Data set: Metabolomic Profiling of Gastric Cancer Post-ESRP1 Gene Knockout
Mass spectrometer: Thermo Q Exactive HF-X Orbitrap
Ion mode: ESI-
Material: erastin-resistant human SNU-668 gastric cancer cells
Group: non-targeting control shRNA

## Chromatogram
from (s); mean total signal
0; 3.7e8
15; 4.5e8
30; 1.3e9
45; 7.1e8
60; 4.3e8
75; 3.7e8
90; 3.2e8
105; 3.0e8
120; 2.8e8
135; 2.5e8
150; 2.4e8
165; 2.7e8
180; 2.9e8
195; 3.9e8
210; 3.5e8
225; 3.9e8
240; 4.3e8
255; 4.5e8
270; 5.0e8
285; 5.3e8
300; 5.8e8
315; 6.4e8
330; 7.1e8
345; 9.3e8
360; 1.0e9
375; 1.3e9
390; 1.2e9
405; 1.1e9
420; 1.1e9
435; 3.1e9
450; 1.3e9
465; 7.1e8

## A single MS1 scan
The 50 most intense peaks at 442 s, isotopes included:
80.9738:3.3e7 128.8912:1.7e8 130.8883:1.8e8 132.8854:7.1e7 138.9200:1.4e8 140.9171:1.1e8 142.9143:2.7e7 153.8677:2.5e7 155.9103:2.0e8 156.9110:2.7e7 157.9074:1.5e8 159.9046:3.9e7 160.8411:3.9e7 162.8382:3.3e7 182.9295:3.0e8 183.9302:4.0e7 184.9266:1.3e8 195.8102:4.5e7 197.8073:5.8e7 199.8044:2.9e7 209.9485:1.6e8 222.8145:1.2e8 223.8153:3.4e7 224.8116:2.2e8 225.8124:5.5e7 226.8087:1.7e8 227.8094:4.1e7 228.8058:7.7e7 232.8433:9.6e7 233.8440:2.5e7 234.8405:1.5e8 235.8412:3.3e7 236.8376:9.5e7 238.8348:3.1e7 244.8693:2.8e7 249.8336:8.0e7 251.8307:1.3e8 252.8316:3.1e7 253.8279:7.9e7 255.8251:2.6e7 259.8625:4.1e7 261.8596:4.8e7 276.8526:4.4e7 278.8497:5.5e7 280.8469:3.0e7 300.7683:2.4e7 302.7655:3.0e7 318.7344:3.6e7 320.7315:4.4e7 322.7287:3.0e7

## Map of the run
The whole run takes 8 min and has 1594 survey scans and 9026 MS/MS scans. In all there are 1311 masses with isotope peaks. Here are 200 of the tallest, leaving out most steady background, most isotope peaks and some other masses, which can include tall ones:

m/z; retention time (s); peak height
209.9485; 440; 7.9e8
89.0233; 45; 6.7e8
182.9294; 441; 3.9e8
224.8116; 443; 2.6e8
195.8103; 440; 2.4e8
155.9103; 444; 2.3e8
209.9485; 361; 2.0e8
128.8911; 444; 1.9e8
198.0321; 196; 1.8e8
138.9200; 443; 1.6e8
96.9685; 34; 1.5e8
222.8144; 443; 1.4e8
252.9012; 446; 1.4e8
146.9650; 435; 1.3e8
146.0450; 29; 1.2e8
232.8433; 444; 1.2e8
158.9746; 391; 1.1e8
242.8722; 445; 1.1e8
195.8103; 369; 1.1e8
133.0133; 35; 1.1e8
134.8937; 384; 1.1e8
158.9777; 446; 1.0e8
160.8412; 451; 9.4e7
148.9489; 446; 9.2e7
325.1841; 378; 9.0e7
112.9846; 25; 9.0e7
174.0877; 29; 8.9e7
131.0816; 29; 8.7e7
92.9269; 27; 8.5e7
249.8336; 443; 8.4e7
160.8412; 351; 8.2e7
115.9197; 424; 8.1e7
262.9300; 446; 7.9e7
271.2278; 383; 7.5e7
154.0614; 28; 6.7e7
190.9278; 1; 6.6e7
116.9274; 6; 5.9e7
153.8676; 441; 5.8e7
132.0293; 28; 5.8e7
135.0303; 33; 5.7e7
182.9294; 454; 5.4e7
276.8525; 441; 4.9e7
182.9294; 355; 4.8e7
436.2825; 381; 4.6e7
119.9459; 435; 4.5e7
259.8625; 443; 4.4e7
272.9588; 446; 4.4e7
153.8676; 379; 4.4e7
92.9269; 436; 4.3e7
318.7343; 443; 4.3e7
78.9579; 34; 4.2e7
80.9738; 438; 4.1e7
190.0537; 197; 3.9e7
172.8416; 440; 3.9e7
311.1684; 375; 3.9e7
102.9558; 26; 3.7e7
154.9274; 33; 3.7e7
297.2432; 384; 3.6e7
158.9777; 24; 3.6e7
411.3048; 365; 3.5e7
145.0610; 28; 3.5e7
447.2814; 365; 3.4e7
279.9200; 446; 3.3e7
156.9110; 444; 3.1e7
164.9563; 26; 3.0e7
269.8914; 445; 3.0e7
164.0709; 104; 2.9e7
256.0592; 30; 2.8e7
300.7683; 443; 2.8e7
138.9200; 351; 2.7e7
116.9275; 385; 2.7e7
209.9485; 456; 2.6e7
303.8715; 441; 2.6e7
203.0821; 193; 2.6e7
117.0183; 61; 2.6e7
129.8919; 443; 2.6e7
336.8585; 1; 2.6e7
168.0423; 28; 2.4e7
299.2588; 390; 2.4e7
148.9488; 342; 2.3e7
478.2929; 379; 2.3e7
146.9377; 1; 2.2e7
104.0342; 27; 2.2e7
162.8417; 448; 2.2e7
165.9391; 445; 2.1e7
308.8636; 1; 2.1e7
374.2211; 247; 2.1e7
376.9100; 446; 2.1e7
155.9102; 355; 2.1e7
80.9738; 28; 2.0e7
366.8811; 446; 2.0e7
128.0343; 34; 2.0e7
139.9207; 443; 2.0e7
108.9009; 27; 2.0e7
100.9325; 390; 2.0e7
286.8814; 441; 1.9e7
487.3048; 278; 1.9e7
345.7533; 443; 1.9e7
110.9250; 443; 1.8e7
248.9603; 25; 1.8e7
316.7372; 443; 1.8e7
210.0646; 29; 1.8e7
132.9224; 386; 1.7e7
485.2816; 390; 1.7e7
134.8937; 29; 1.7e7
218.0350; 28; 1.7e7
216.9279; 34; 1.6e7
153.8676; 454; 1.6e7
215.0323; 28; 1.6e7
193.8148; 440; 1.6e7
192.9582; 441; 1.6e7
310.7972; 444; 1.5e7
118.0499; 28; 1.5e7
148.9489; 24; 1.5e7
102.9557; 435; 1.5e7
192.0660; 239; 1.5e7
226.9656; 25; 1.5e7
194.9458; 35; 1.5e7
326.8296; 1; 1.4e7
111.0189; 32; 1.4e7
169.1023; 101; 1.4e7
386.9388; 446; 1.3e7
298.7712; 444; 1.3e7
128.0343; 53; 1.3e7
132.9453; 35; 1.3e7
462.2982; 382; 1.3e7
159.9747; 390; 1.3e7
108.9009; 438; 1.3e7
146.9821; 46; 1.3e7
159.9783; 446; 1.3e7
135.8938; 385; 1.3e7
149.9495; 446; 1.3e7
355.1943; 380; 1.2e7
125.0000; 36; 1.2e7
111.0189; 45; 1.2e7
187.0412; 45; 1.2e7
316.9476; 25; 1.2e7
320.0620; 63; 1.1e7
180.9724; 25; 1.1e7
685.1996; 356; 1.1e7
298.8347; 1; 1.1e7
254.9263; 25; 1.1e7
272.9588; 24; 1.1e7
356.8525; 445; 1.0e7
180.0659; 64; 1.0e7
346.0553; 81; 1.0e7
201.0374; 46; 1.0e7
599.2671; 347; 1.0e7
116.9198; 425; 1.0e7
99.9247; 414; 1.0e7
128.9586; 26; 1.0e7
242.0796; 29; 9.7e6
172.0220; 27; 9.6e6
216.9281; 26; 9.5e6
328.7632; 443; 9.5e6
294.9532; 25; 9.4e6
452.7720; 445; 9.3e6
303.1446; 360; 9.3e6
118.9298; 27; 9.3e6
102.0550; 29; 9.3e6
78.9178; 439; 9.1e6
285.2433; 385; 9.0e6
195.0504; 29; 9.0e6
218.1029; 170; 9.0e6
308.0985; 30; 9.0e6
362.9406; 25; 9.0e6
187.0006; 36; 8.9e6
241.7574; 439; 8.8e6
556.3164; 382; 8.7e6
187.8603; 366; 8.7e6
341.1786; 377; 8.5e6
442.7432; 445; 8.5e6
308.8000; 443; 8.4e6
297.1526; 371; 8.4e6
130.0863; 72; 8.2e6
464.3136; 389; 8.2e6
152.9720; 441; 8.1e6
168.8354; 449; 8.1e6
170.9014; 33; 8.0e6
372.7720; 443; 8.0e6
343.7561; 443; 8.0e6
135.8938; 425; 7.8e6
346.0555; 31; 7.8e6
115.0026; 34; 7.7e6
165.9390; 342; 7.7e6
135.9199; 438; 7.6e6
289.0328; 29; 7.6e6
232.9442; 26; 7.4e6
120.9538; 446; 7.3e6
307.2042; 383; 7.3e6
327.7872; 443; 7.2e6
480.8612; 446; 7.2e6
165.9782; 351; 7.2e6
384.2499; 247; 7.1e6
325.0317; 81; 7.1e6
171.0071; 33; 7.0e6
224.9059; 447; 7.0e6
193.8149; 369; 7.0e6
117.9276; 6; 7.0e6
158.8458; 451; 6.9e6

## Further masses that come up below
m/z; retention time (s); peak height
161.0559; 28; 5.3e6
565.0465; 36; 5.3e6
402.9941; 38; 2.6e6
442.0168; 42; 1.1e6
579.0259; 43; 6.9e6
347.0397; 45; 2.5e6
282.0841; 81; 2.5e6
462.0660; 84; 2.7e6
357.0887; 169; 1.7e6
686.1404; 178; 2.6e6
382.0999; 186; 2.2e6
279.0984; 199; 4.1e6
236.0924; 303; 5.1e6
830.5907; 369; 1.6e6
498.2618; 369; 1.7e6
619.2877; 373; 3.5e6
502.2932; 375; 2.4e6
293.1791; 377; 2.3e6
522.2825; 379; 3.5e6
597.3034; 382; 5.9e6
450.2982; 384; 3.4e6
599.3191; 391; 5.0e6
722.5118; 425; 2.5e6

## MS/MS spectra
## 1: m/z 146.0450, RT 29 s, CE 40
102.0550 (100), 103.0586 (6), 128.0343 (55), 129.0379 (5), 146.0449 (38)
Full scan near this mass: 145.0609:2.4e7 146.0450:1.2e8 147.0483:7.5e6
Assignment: [M-H]- of C5H9NO4, probably glutamic acid, NC(CCC(=O)O)C(=O)O.
Possible structures for C5H9NO4 [M-H]- (probability): glutamic acid, NC(CCC(=O)O)C(=O)O: 77% | something else: 23%
Peaks: m/z 102.0550 C4H8NO2- | m/z 128.0343 C5H6NO3- | m/z 146.0449 C5H8NO4- (precursor)

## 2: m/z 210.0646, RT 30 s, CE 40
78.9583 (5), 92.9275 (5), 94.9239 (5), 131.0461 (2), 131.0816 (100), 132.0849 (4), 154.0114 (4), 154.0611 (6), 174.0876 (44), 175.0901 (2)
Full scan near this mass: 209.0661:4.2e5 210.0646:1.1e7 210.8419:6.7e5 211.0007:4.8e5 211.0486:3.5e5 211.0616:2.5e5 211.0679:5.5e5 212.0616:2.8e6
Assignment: C6H13N3O3, seen as [M+Cl]-; assigned to Citrulline, NC(=O)NCCCC(N)C(=O)O. Class: Carboxylic acids and derivatives.
Possible structures for C6H13N3O3 [M+Cl]- (probability): Citrulline, NC(=O)NCCCC(N)C(=O)O: 98% | something else: 2%
Peaks: m/z 78.9583 CClO2- | m/z 131.0816 C5H11N2O2- | m/z 174.0876 C6H12N3O3-

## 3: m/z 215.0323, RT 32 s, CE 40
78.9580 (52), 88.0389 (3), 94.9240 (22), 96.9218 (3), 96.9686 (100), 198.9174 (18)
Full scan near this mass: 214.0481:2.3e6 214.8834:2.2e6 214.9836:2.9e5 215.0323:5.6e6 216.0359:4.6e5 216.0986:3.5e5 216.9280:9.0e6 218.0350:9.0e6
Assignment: [M-H]- of C5H13O7P; best candidate, uncertain: 2-C-Methylerythritol 4-phosphate, CC(O)(CO)C(O)COP(=O)(O)O. Class: Organic phosphoric acids and derivatives.
Possible structures for C5H13O7P [M-H]- (probability): 2-C-Methylerythritol 4-phosphate, CC(O)(CO)C(O)COP(=O)(O)O: 56% | [(3S,4R)-3,4,5-trihydroxypentyl] dihydrogen phosphate, O=P(O)(O)OCCC(O)C(O)CO (in silico): 3% | something else: 41%
Peaks: m/z 78.9580 O3P- | m/z 96.9686 H2O4P-

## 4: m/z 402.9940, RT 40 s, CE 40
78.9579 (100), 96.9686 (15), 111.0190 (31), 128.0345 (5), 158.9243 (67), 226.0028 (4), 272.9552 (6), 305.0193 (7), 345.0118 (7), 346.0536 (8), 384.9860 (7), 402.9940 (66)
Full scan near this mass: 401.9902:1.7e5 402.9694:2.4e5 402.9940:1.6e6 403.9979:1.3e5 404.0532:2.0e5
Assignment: Putatively Uridine 5'-diphosphate (C9H14N2O12P2, [M-H]-): O=c1ccn(C2OC(COP(=O)(O)OP(=O)(O)O)C(O)C2O)c(=O)[nH]1.
Peaks: m/z 78.9579 O3P- metaphosphate | m/z 96.9686 H2O4P- dihydrogen phosphate | m/z 111.0190 C4H3N2O2- | m/z 272.9552 C5H7O9P2- | m/z 402.9940 C9H13N2O12P2- (precursor)

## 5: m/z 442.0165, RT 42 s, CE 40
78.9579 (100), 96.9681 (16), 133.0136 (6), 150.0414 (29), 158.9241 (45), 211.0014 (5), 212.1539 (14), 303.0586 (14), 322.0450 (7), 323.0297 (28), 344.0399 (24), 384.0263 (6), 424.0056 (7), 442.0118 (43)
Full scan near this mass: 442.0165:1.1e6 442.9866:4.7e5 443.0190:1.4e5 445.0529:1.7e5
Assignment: [M-H]- of C10H15N5O11P2, probably Guanosine diphosphate, Nc1nc(=O)c2ncn(C3OC(COP(=O)(O)OP(=O)(O)O)C(O)C3O)c2[nH]1. Class: Purine nucleotides.
Possible structures for C10H15N5O11P2 [M-H]- (probability): Guanosine diphosphate, Nc1nc(=O)c2ncn(C3OC(COP(=O)(O)OP(=O)(O)O)C(O)C3O)c2[nH]1: 80% | something else: 20%
Peaks: m/z 78.9579 O3P- metaphosphate | m/z 96.9681 H2O4P- dihydrogen phosphate | m/z 150.0414 C5H4N5O- | m/z 211.0014 C6H4N4O3P- | m/z 323.0297 C8H13N4O6P2- | m/z 442.0118 C10H14N5O11P2- (precursor)

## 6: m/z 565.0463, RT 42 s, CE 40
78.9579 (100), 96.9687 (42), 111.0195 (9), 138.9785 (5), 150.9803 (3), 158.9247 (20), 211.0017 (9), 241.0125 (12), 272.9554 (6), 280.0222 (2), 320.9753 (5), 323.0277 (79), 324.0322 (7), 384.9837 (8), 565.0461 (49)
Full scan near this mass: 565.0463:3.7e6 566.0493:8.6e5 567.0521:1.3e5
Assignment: Neutral formula C15H24N2O17P2 ([M-H]-); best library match Uridine diphosphate glucose, SMILES O=c1ccn(C2OC(COP(=O)(O)OP(=O)(O)OC3OC(CO)C(O)C(O)C3O)C(O)C2O)c(=O)[nH]1. Regioisomers cannot be ruled out by MS2. Class: Pyrimidine nucleotides.
Peaks: m/z 78.9579 O3P- | m/z 96.9687 H2O4P- | m/z 111.0195 C4H3N2O2- | m/z 138.9785 C2H4O5P- | m/z 323.0277 C7H17O10P2- | m/z 565.0461 C15H23N2O17P2- (precursor)

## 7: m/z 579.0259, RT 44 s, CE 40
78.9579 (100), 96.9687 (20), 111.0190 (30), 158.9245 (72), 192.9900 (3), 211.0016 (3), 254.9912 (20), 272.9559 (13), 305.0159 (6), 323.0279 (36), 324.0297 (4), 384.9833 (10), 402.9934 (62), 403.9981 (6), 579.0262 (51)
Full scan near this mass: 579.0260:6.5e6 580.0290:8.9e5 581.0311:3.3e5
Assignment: Uridine 5'-diphosphoglucuronic acid, C15H22N2O18P2, [M-H]-, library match (level 2). SMILES O=C(O)C1OC(OP(=O)(O)OP(=O)(O)OCC2OC(n3ccc(O)nc3=O)C(O)C2O)C(O)C(O)C1O No standard was run, so an isomer is possible.
Peaks: m/z 78.9579 O3P- | m/z 96.9687 H2O4P- | m/z 111.0190 C4H3N2O2- | m/z 192.9900 C5H6O6P- | m/z 305.0159 C9H10N2O8P- | m/z 323.0279 C7H17O10P2- | m/z 579.0262 C15H21N2O18P2- (precursor)

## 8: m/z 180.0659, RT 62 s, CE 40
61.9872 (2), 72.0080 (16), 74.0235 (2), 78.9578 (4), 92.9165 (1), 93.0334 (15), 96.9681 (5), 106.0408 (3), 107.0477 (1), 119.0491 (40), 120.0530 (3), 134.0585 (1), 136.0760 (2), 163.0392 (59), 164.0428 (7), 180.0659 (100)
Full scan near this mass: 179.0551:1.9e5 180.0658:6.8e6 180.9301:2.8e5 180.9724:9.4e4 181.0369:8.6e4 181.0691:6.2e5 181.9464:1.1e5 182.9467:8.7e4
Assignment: C9H11NO3, seen as [M-H]-. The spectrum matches Tyrosine, NC(Cc1ccc(O)cc1)C(=O)O (MSI level 2).
Peaks: m/z 72.0080 C2H2NO2- | m/z 74.0235 C2H4NO2- glycinate | m/z 93.0334 C6H5O- | m/z 119.0491 C8H7O- | m/z 136.0760 C8H10NO- | m/z 163.0392 C9H7O3- | m/z 180.0659 C9H10NO3- (precursor)

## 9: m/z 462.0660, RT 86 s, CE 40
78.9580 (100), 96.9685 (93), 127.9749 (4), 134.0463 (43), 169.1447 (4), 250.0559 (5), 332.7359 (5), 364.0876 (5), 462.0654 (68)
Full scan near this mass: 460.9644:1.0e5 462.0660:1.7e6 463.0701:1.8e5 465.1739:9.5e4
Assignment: C14H18N5O11P, seen as [M-H]-; assigned to N(6)-(1,2-dicarboxyethyl)-AMP, O=C(O)CC(Nc1ncnc2c1ncn2C1OC(COP(=O)(O)O)C(O)C1O)C(=O)O. Class: Purine nucleotides.
Possible structures for C14H18N5O11P [M-H]- (probability): N(6)-(1,2-dicarboxyethyl)-AMP, O=C(O)CC(Nc1ncnc2c1ncn2C1OC(COP(=O)(O)O)C(O)C1O)C(=O)O: 91% | something else: 9%
Peaks: m/z 78.9580 O3P- metaphosphate | m/z 96.9685 H2O4P- dihydrogen phosphate | m/z 134.0463 C5H4N5- deprotonated adenine | m/z 250.0559 C9H8N5O4- | m/z 364.0876 C14H14N5O7- | m/z 462.0654 C14H17N5O11P- (precursor)

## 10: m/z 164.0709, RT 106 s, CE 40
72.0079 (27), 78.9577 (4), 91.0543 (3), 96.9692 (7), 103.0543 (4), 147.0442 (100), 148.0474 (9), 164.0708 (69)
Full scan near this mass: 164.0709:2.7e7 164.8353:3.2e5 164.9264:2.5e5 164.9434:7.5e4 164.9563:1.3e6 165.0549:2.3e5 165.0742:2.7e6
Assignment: Level 2: Phenylalanine | C9H11NO2 | [M-H]- | C(c1ccccc1)C(N)C(=O)O. Belongs to Organic acids and derivatives / Carboxylic acids and derivatives.
Peaks: m/z 72.0079 C2H2NO2- | m/z 91.0543 C7H7- | m/z 147.0442 C9H7O2- | m/z 164.0708 C9H10NO2- (precursor)

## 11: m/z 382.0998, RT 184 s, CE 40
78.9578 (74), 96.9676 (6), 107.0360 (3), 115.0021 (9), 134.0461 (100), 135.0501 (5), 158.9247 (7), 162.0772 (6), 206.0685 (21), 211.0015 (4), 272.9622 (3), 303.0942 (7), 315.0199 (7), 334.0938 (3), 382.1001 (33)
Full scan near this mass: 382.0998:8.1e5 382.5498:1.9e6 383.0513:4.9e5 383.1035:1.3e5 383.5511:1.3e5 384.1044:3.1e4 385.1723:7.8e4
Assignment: [M-H]- of C14H17N5O8; best candidate, uncertain: S-N6-succinyladenosine, O=C(O)CC(Nc1ncnc2c1ncn2C1OC(CO)C(O)C1O)C(=O)O. The spectrum may be mixed.
Possible structures for C14H17N5O8 [M-H]- (probability): S-N6-succinyladenosine, O=C(O)CC(Nc1ncnc2c1ncn2C1OC(CO)C(O)C1O)C(=O)O: 68% | something else: 32%
Peaks: m/z 115.0021 C4H3O4- | m/z 134.0461 C5H4N5- | m/z 162.0772 C7H8N5- | m/z 206.0685 C10H10N2O3-• | m/z 382.1001 C14H16N5O8- (precursor)

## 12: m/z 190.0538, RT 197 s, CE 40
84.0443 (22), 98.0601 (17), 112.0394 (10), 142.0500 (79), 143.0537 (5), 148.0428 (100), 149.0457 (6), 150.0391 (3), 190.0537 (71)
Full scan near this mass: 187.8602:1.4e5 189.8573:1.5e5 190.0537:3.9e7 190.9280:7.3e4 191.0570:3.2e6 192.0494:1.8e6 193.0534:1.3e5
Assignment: [M-H]-, C7H13NO3S, CSCCC(NC(C)=O)C(=O)O, N-acetyl-dl-methionine [level 2] No standard was run, so an isomer is possible. Compound class: Organic acids and derivatives > Carboxylic acids and derivatives.
Peaks: m/z 84.0443 C4H6NO- | m/z 98.0601 C5H8NO- | m/z 112.0394 C5H6NO2- | m/z 142.0500 C6H8NO3- | m/z 148.0428 C5H10NO2S- | m/z 190.0537 C7H12NO3S- (precursor)

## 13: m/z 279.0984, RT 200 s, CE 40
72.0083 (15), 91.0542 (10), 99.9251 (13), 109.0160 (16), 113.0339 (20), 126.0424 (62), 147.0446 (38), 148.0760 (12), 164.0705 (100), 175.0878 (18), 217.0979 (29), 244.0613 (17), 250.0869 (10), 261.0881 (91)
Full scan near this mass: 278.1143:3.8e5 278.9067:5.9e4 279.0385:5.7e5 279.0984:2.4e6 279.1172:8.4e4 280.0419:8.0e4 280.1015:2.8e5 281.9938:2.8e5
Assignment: Putatively Asp-Phe (C13H16N2O5, [M-H]-): NC(CC(=O)O)C(=O)NC(Cc1ccccc1)C(=O)O. Belongs to Organic acids and derivatives > Carboxylic acids and derivatives.
Peaks: m/z 72.0083 C2H2NO2- | m/z 91.0542 C7H7- | m/z 109.0160 C5H3NO2-• | m/z 113.0339 C4H5N2O2- | m/z 126.0424 C5H6N2O2-• | m/z 147.0446 C9H7O2- | m/z 148.0760 C9H10NO- | m/z 164.0705 C9H10NO2-

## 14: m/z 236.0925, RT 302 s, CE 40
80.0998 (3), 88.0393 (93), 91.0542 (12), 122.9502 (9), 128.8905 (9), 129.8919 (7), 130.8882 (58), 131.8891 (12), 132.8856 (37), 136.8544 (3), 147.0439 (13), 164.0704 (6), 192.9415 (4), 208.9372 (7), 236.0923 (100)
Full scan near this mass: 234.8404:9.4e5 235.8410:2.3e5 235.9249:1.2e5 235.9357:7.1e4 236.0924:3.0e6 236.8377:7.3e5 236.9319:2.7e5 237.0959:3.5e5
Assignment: [M-H]- of C12H15NO4; a weak lead is N-lactoyl-phenylalanine, CC(O)C(=O)NC(Cc1ccccc1)C(=O)O or something close to it. Class: Carboxylic acids and derivatives.
Possible structures for C12H15NO4 [M-H]- (probability): N-lactoyl-phenylalanine, CC(O)C(=O)NC(Cc1ccccc1)C(=O)O: 11% | 2-[(2-methoxyacetyl)amino]-3-phenylpropanoic acid, COCC(=O)NC(Cc1ccccc1)C(=O)O: 8% | 1-carboxyethylphenylalanine, CC(NC(Cc1ccccc1)C(=O)O)C(=O)O: 8% | something else: 73%
Peaks: m/z 88.0393 C3H6NO2- | m/z 91.0542 C7H7- | m/z 147.0439 C9H7O2- | m/z 164.0704 C9H10NO2- | m/z 236.0923 C12H14NO4- (precursor)

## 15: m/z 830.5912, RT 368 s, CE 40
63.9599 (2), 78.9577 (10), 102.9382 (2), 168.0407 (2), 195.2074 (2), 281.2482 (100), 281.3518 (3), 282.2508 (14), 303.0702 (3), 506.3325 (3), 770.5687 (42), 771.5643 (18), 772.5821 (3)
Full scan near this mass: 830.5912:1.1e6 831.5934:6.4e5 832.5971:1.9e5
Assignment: phosphatidylcholine; PC 18:1_18:1; C44H84NO8P; [M+HCOO]-.
Peaks: m/z 78.9577 O3P-

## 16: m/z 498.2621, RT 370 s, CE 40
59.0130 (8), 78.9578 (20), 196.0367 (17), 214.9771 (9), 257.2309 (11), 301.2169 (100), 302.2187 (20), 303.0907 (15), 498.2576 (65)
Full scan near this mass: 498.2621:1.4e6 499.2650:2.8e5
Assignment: Level 3: LPE 20:5 | C25H42NO7P | [M-H]-. Double-bond position and branching are not determined.
Peaks: m/z 59.0130 C2H3O2- | m/z 78.9578 O3P- | m/z 196.0367 C5H11NO5P- | m/z 498.2576 C25H41NO7P- (precursor)

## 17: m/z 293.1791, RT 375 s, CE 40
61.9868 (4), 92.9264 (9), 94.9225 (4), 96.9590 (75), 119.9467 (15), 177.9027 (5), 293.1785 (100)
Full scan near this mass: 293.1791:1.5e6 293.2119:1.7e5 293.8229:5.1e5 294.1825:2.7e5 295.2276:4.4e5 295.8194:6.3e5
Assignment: [M-H]- of C14H30O4S; a weak lead is sodium-tetradecyl-sulfate, CCCCC(CC)CCC(CC(C)C)OS(=O)(=O)O or something close to it.
Peaks: m/z 96.9590 HO4S- | m/z 293.1785 C14H29O4S- (precursor)

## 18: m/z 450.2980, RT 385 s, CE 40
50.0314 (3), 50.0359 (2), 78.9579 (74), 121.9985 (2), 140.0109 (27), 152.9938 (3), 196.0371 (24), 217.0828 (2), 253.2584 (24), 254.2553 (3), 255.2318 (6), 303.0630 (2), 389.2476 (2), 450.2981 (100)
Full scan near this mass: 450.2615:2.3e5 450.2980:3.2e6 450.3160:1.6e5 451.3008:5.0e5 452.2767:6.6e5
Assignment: Lipid LPE O-17:1 (C22H46NO6P, [M-H]-); chains and positions are not fixed.
Peaks: m/z 78.9579 O3P- | m/z 140.0109 C2H7NO4P- | m/z 152.9938 C3H6O5P- | m/z 196.0371 C5H11NO5P- | m/z 255.2318 C16H31O2- | m/z 450.2981 C22H45NO6P- (precursor)

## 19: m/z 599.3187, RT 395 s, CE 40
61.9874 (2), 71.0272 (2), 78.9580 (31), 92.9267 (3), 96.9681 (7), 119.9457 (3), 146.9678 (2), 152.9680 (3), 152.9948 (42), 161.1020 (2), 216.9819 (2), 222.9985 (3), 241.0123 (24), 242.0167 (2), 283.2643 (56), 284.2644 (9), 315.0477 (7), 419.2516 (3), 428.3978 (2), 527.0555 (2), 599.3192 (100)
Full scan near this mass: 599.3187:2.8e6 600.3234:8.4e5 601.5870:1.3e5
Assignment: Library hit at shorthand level: LPI 18:0 | C27H53O12P | [M-H]-.
Peaks: m/z 78.9580 O3P- | m/z 96.9681 H2O4P- | m/z 152.9948 C3H6O5P- | m/z 599.3192 C27H52O12P- (precursor)

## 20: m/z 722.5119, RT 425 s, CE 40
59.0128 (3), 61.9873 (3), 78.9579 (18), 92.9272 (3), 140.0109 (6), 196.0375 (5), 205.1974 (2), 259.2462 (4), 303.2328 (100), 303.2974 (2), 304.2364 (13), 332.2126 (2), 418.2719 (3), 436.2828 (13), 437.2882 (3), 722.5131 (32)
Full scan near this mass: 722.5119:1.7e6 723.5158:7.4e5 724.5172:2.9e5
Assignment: C41H74NO7P, seen as [M-H]-: PE O-36:5. (ether phosphatidylethanolamine).
Peaks: m/z 78.9579 O3P- | m/z 140.0109 C2H7NO4P- | m/z 196.0375 C5H11NO5P- | m/z 722.5131 C41H73NO7P- (precursor)

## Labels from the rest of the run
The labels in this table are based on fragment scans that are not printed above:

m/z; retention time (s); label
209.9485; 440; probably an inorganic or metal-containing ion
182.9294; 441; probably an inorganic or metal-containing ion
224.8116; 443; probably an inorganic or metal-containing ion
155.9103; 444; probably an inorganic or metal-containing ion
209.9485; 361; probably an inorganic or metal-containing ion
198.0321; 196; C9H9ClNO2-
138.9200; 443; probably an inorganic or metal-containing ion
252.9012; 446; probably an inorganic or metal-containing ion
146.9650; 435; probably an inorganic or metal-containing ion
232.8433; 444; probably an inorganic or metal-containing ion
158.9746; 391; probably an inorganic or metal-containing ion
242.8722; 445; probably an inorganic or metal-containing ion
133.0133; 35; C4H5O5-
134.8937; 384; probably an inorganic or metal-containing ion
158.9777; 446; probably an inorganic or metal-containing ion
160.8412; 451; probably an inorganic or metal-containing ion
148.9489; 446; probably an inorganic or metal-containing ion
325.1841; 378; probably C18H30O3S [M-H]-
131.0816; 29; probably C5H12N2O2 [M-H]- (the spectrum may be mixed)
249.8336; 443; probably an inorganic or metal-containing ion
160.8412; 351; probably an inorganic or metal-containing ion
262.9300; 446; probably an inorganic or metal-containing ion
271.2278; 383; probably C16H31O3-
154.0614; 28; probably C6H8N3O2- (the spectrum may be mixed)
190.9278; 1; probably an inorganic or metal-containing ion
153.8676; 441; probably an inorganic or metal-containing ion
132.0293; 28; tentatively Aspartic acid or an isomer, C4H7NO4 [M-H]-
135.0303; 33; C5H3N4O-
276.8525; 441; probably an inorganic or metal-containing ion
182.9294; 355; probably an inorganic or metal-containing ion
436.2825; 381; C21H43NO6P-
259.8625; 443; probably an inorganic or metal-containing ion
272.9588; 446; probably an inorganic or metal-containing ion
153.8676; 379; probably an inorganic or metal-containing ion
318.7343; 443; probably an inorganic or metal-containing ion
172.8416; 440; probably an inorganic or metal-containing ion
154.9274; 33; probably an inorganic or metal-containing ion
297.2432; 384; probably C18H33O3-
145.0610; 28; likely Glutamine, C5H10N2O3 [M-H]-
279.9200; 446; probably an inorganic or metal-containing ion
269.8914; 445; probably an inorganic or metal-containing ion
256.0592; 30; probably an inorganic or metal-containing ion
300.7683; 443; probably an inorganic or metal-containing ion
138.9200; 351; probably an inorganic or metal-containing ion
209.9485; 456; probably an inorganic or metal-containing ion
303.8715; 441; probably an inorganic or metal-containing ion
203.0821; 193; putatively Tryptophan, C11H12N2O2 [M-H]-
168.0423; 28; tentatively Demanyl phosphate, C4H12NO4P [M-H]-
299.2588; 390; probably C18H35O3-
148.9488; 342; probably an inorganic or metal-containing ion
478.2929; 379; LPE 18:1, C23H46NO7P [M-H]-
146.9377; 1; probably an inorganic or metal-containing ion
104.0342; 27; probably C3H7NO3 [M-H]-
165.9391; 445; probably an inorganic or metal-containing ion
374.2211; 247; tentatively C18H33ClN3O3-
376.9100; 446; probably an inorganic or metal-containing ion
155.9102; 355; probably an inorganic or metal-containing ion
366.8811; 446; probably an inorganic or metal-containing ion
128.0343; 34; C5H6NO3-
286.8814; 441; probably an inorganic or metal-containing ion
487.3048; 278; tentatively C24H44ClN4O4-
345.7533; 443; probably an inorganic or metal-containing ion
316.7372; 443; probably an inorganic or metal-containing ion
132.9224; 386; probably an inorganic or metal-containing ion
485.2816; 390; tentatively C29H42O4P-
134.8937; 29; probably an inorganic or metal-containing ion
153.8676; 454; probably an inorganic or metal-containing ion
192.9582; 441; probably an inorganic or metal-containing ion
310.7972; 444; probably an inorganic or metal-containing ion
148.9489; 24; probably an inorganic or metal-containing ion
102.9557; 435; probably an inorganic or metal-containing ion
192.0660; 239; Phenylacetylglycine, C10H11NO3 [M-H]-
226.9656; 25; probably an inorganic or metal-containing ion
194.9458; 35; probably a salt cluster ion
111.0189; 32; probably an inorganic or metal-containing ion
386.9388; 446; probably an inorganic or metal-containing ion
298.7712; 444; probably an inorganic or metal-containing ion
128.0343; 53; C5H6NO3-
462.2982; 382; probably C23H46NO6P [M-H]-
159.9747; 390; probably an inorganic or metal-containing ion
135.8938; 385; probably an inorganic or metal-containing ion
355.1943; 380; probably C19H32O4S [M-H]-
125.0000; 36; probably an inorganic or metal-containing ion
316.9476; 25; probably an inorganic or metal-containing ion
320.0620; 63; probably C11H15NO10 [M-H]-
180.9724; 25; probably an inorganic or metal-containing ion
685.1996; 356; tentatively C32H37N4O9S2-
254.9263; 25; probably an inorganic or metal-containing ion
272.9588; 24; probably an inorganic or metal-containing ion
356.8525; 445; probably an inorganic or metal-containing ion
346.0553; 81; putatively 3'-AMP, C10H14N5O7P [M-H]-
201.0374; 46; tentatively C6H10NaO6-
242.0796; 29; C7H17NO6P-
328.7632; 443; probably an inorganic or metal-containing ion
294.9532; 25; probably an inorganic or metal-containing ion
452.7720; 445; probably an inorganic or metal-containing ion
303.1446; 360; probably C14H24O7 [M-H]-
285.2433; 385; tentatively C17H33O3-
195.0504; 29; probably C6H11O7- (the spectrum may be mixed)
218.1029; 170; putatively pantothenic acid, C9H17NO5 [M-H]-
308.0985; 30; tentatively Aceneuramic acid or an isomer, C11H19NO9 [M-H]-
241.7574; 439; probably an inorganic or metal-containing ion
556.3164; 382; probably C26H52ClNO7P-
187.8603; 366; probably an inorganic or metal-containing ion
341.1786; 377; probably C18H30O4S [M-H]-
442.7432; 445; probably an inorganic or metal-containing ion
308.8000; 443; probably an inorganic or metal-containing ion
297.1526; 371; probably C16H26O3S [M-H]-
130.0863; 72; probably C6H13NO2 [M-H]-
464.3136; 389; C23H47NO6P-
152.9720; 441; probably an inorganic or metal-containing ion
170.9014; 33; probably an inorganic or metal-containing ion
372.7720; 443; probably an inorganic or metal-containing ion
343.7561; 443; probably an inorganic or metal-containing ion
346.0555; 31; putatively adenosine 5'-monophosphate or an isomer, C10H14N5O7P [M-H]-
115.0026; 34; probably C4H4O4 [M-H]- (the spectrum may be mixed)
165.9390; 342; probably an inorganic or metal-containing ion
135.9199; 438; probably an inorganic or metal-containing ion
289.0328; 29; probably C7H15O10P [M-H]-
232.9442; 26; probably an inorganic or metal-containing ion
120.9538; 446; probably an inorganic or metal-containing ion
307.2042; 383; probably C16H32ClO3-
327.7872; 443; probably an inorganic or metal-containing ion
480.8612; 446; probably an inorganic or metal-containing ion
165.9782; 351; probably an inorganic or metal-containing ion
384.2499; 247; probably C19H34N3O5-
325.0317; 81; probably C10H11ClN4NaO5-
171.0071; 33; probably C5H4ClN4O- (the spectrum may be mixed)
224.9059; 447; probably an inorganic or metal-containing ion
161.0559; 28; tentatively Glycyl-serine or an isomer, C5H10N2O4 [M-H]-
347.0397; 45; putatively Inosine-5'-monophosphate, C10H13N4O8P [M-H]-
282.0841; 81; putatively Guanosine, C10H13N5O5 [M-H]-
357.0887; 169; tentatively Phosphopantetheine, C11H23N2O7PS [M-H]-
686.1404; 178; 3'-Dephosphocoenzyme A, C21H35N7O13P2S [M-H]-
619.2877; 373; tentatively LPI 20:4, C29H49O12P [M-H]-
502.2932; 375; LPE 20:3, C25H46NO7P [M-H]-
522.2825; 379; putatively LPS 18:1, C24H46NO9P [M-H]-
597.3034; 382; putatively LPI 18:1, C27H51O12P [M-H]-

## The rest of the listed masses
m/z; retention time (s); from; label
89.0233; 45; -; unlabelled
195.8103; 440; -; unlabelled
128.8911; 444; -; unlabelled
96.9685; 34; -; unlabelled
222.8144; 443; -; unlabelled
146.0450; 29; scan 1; likely glutamic acid, C5H9NO4 [M-H]-
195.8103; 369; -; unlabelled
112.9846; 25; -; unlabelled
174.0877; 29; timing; probably [M-H]- of the molecule that gives 210.0646 (Citrulline)
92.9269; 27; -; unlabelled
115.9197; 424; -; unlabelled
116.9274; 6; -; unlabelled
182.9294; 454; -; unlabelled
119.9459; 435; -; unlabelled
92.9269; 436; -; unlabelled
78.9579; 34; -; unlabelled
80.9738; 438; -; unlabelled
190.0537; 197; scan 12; putatively N-acetyl-dl-methionine, C7H13NO3S [M-H]-
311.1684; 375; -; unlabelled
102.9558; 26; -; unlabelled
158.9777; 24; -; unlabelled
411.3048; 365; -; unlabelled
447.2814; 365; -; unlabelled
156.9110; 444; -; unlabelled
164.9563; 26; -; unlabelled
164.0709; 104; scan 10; putatively Phenylalanine, C9H11NO2 [M-H]-
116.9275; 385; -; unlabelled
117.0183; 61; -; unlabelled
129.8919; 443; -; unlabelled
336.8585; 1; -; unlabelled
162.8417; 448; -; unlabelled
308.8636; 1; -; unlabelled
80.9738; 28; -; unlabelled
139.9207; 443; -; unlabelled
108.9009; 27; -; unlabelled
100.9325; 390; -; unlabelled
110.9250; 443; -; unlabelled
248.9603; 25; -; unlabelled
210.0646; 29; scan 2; Citrulline, C6H13N3O3 [M+Cl]-
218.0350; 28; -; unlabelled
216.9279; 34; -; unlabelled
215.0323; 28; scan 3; tentatively 2-C-Methylerythritol 4-phosphate, C5H13O7P [M-H]-
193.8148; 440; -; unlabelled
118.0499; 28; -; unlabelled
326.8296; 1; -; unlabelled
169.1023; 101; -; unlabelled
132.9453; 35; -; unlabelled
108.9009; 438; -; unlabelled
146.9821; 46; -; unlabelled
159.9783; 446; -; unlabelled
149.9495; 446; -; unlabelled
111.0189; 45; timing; probably an in-source fragment of the molecule that gives 579.0259 (putatively Uridine 5'-diphosphoglucuronic acid or an isomer)
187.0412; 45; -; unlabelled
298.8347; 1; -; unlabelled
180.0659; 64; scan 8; putatively Tyrosine, C9H11NO3 [M-H]-
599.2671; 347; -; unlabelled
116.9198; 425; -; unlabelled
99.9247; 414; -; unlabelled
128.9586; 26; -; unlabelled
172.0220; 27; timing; probably [M-H+HCOONa]- of the molecule that gives 104.0342 (C3H7NO3)
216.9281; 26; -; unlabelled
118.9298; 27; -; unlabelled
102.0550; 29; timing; probably an in-source fragment of the molecule that gives 146.0450 (likely glutamic acid)
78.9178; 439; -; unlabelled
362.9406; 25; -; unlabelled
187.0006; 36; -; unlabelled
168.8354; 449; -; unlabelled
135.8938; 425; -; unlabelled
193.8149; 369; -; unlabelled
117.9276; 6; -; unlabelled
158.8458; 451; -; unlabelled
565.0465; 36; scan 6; putatively Uridine diphosphate glucose or an isomer, C15H24N2O17P2 [M-H]-
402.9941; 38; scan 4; putatively Uridine 5'-diphosphate, C9H14N2O12P2 [M-H]-
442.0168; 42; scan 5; likely Guanosine diphosphate, C10H15N5O11P2 [M-H]-
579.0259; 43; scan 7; putatively Uridine 5'-diphosphoglucuronic acid or an isomer, C15H22N2O18P2 [M-H]-
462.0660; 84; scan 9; N(6)-(1,2-dicarboxyethyl)-AMP, C14H18N5O11P [M-H]-
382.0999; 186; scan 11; tentatively S-N6-succinyladenosine, C14H17N5O8 [M-H]- (the spectrum may be mixed)
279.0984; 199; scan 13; putatively Asp-Phe, C13H16N2O5 [M-H]-
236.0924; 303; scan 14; tentatively N-lactoyl-phenylalanine or an isomer, C12H15NO4 [M-H]-
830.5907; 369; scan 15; PC 18:1_18:1, C44H84NO8P [M+HCOO]-
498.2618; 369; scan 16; LPE 20:5, C25H42NO7P [M-H]-
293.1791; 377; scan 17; tentatively sodium-tetradecyl-sulfate or an isomer, C14H30O4S [M-H]-, usually a lab contaminant
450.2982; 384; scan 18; LPE O-17:1, C22H46NO6P [M-H]-
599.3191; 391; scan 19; putatively LPI 18:0, C27H53O12P [M-H]-
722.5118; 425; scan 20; putatively PE O-36:5, C41H74NO7P [M-H]-

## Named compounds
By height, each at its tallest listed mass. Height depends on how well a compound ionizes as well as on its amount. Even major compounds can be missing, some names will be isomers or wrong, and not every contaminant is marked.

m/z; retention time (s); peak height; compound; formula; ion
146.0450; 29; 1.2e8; likely glutamic acid; C5H9NO4; [M-H]-
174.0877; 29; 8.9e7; Citrulline; C6H13N3O3; probably [M-H]-
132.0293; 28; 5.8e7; tentatively Aspartic acid or an isomer; C4H7NO4; [M-H]-
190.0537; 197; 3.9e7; putatively N-acetyl-dl-methionine; C7H13NO3S; [M-H]-
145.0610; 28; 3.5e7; likely Glutamine; C5H10N2O3; [M-H]-
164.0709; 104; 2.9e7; putatively Phenylalanine; C9H11NO2; [M-H]-
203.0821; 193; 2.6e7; putatively Tryptophan; C11H12N2O2; [M-H]-
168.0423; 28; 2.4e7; tentatively Demanyl phosphate; C4H12NO4P; [M-H]-
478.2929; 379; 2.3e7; LPE 18:1; C23H46NO7P; [M-H]-
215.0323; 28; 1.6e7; tentatively 2-C-Methylerythritol 4-phosphate; C5H13O7P; [M-H]-
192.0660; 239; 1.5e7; Phenylacetylglycine; C10H11NO3; [M-H]-
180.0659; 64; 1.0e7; putatively Tyrosine; C9H11NO3; [M-H]-
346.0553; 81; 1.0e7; putatively 3'-AMP; C10H14N5O7P; [M-H]-
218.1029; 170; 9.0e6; putatively pantothenic acid; C9H17NO5; [M-H]-
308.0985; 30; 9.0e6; tentatively Aceneuramic acid or an isomer; C11H19NO9; [M-H]-
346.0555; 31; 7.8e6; putatively adenosine 5'-monophosphate or an isomer; C10H14N5O7P; [M-H]-
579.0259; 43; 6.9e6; putatively Uridine 5'-diphosphoglucuronic acid or an isomer; C15H22N2O18P2; [M-H]-
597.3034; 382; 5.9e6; putatively LPI 18:1; C27H51O12P; [M-H]-
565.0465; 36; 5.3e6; putatively Uridine diphosphate glucose or an isomer; C15H24N2O17P2; [M-H]-
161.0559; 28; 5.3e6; tentatively Glycyl-serine or an isomer; C5H10N2O4; [M-H]-
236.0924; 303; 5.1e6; tentatively N-lactoyl-phenylalanine or an isomer; C12H15NO4; [M-H]-
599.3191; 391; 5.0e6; putatively LPI 18:0; C27H53O12P; [M-H]-
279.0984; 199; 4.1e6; putatively Asp-Phe; C13H16N2O5; [M-H]-
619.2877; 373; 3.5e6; tentatively LPI 20:4; C29H49O12P; [M-H]-
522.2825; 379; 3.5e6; putatively LPS 18:1; C24H46NO9P; [M-H]-
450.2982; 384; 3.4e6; LPE O-17:1; C22H46NO6P; [M-H]-
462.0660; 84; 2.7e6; N(6)-(1,2-dicarboxyethyl)-AMP; C14H18N5O11P; [M-H]-
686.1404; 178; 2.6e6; 3'-Dephosphocoenzyme A; C21H35N7O13P2S; [M-H]-
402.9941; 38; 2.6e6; putatively Uridine 5'-diphosphate; C9H14N2O12P2; [M-H]-
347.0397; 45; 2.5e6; putatively Inosine-5'-monophosphate; C10H13N4O8P; [M-H]-
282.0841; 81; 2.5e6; putatively Guanosine; C10H13N5O5; [M-H]-
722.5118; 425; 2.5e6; putatively PE O-36:5; C41H74NO7P; [M-H]-
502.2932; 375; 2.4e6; LPE 20:3; C25H46NO7P; [M-H]-
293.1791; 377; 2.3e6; tentatively sodium-tetradecyl-sulfate or an isomer, usually a lab contaminant; C14H30O4S; [M-H]-
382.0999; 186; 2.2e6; tentatively S-N6-succinyladenosine (the spectrum may be mixed); C14H17N5O8; [M-H]-
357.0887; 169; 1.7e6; tentatively Phosphopantetheine; C11H23N2O7PS; [M-H]-
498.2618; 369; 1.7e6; LPE 20:5; C25H42NO7P; [M-H]-
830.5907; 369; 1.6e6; PC 18:1_18:1; C44H84NO8P; [M+HCOO]-
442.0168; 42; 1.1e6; likely Guanosine diphosphate; C10H15N5O11P2; [M-H]-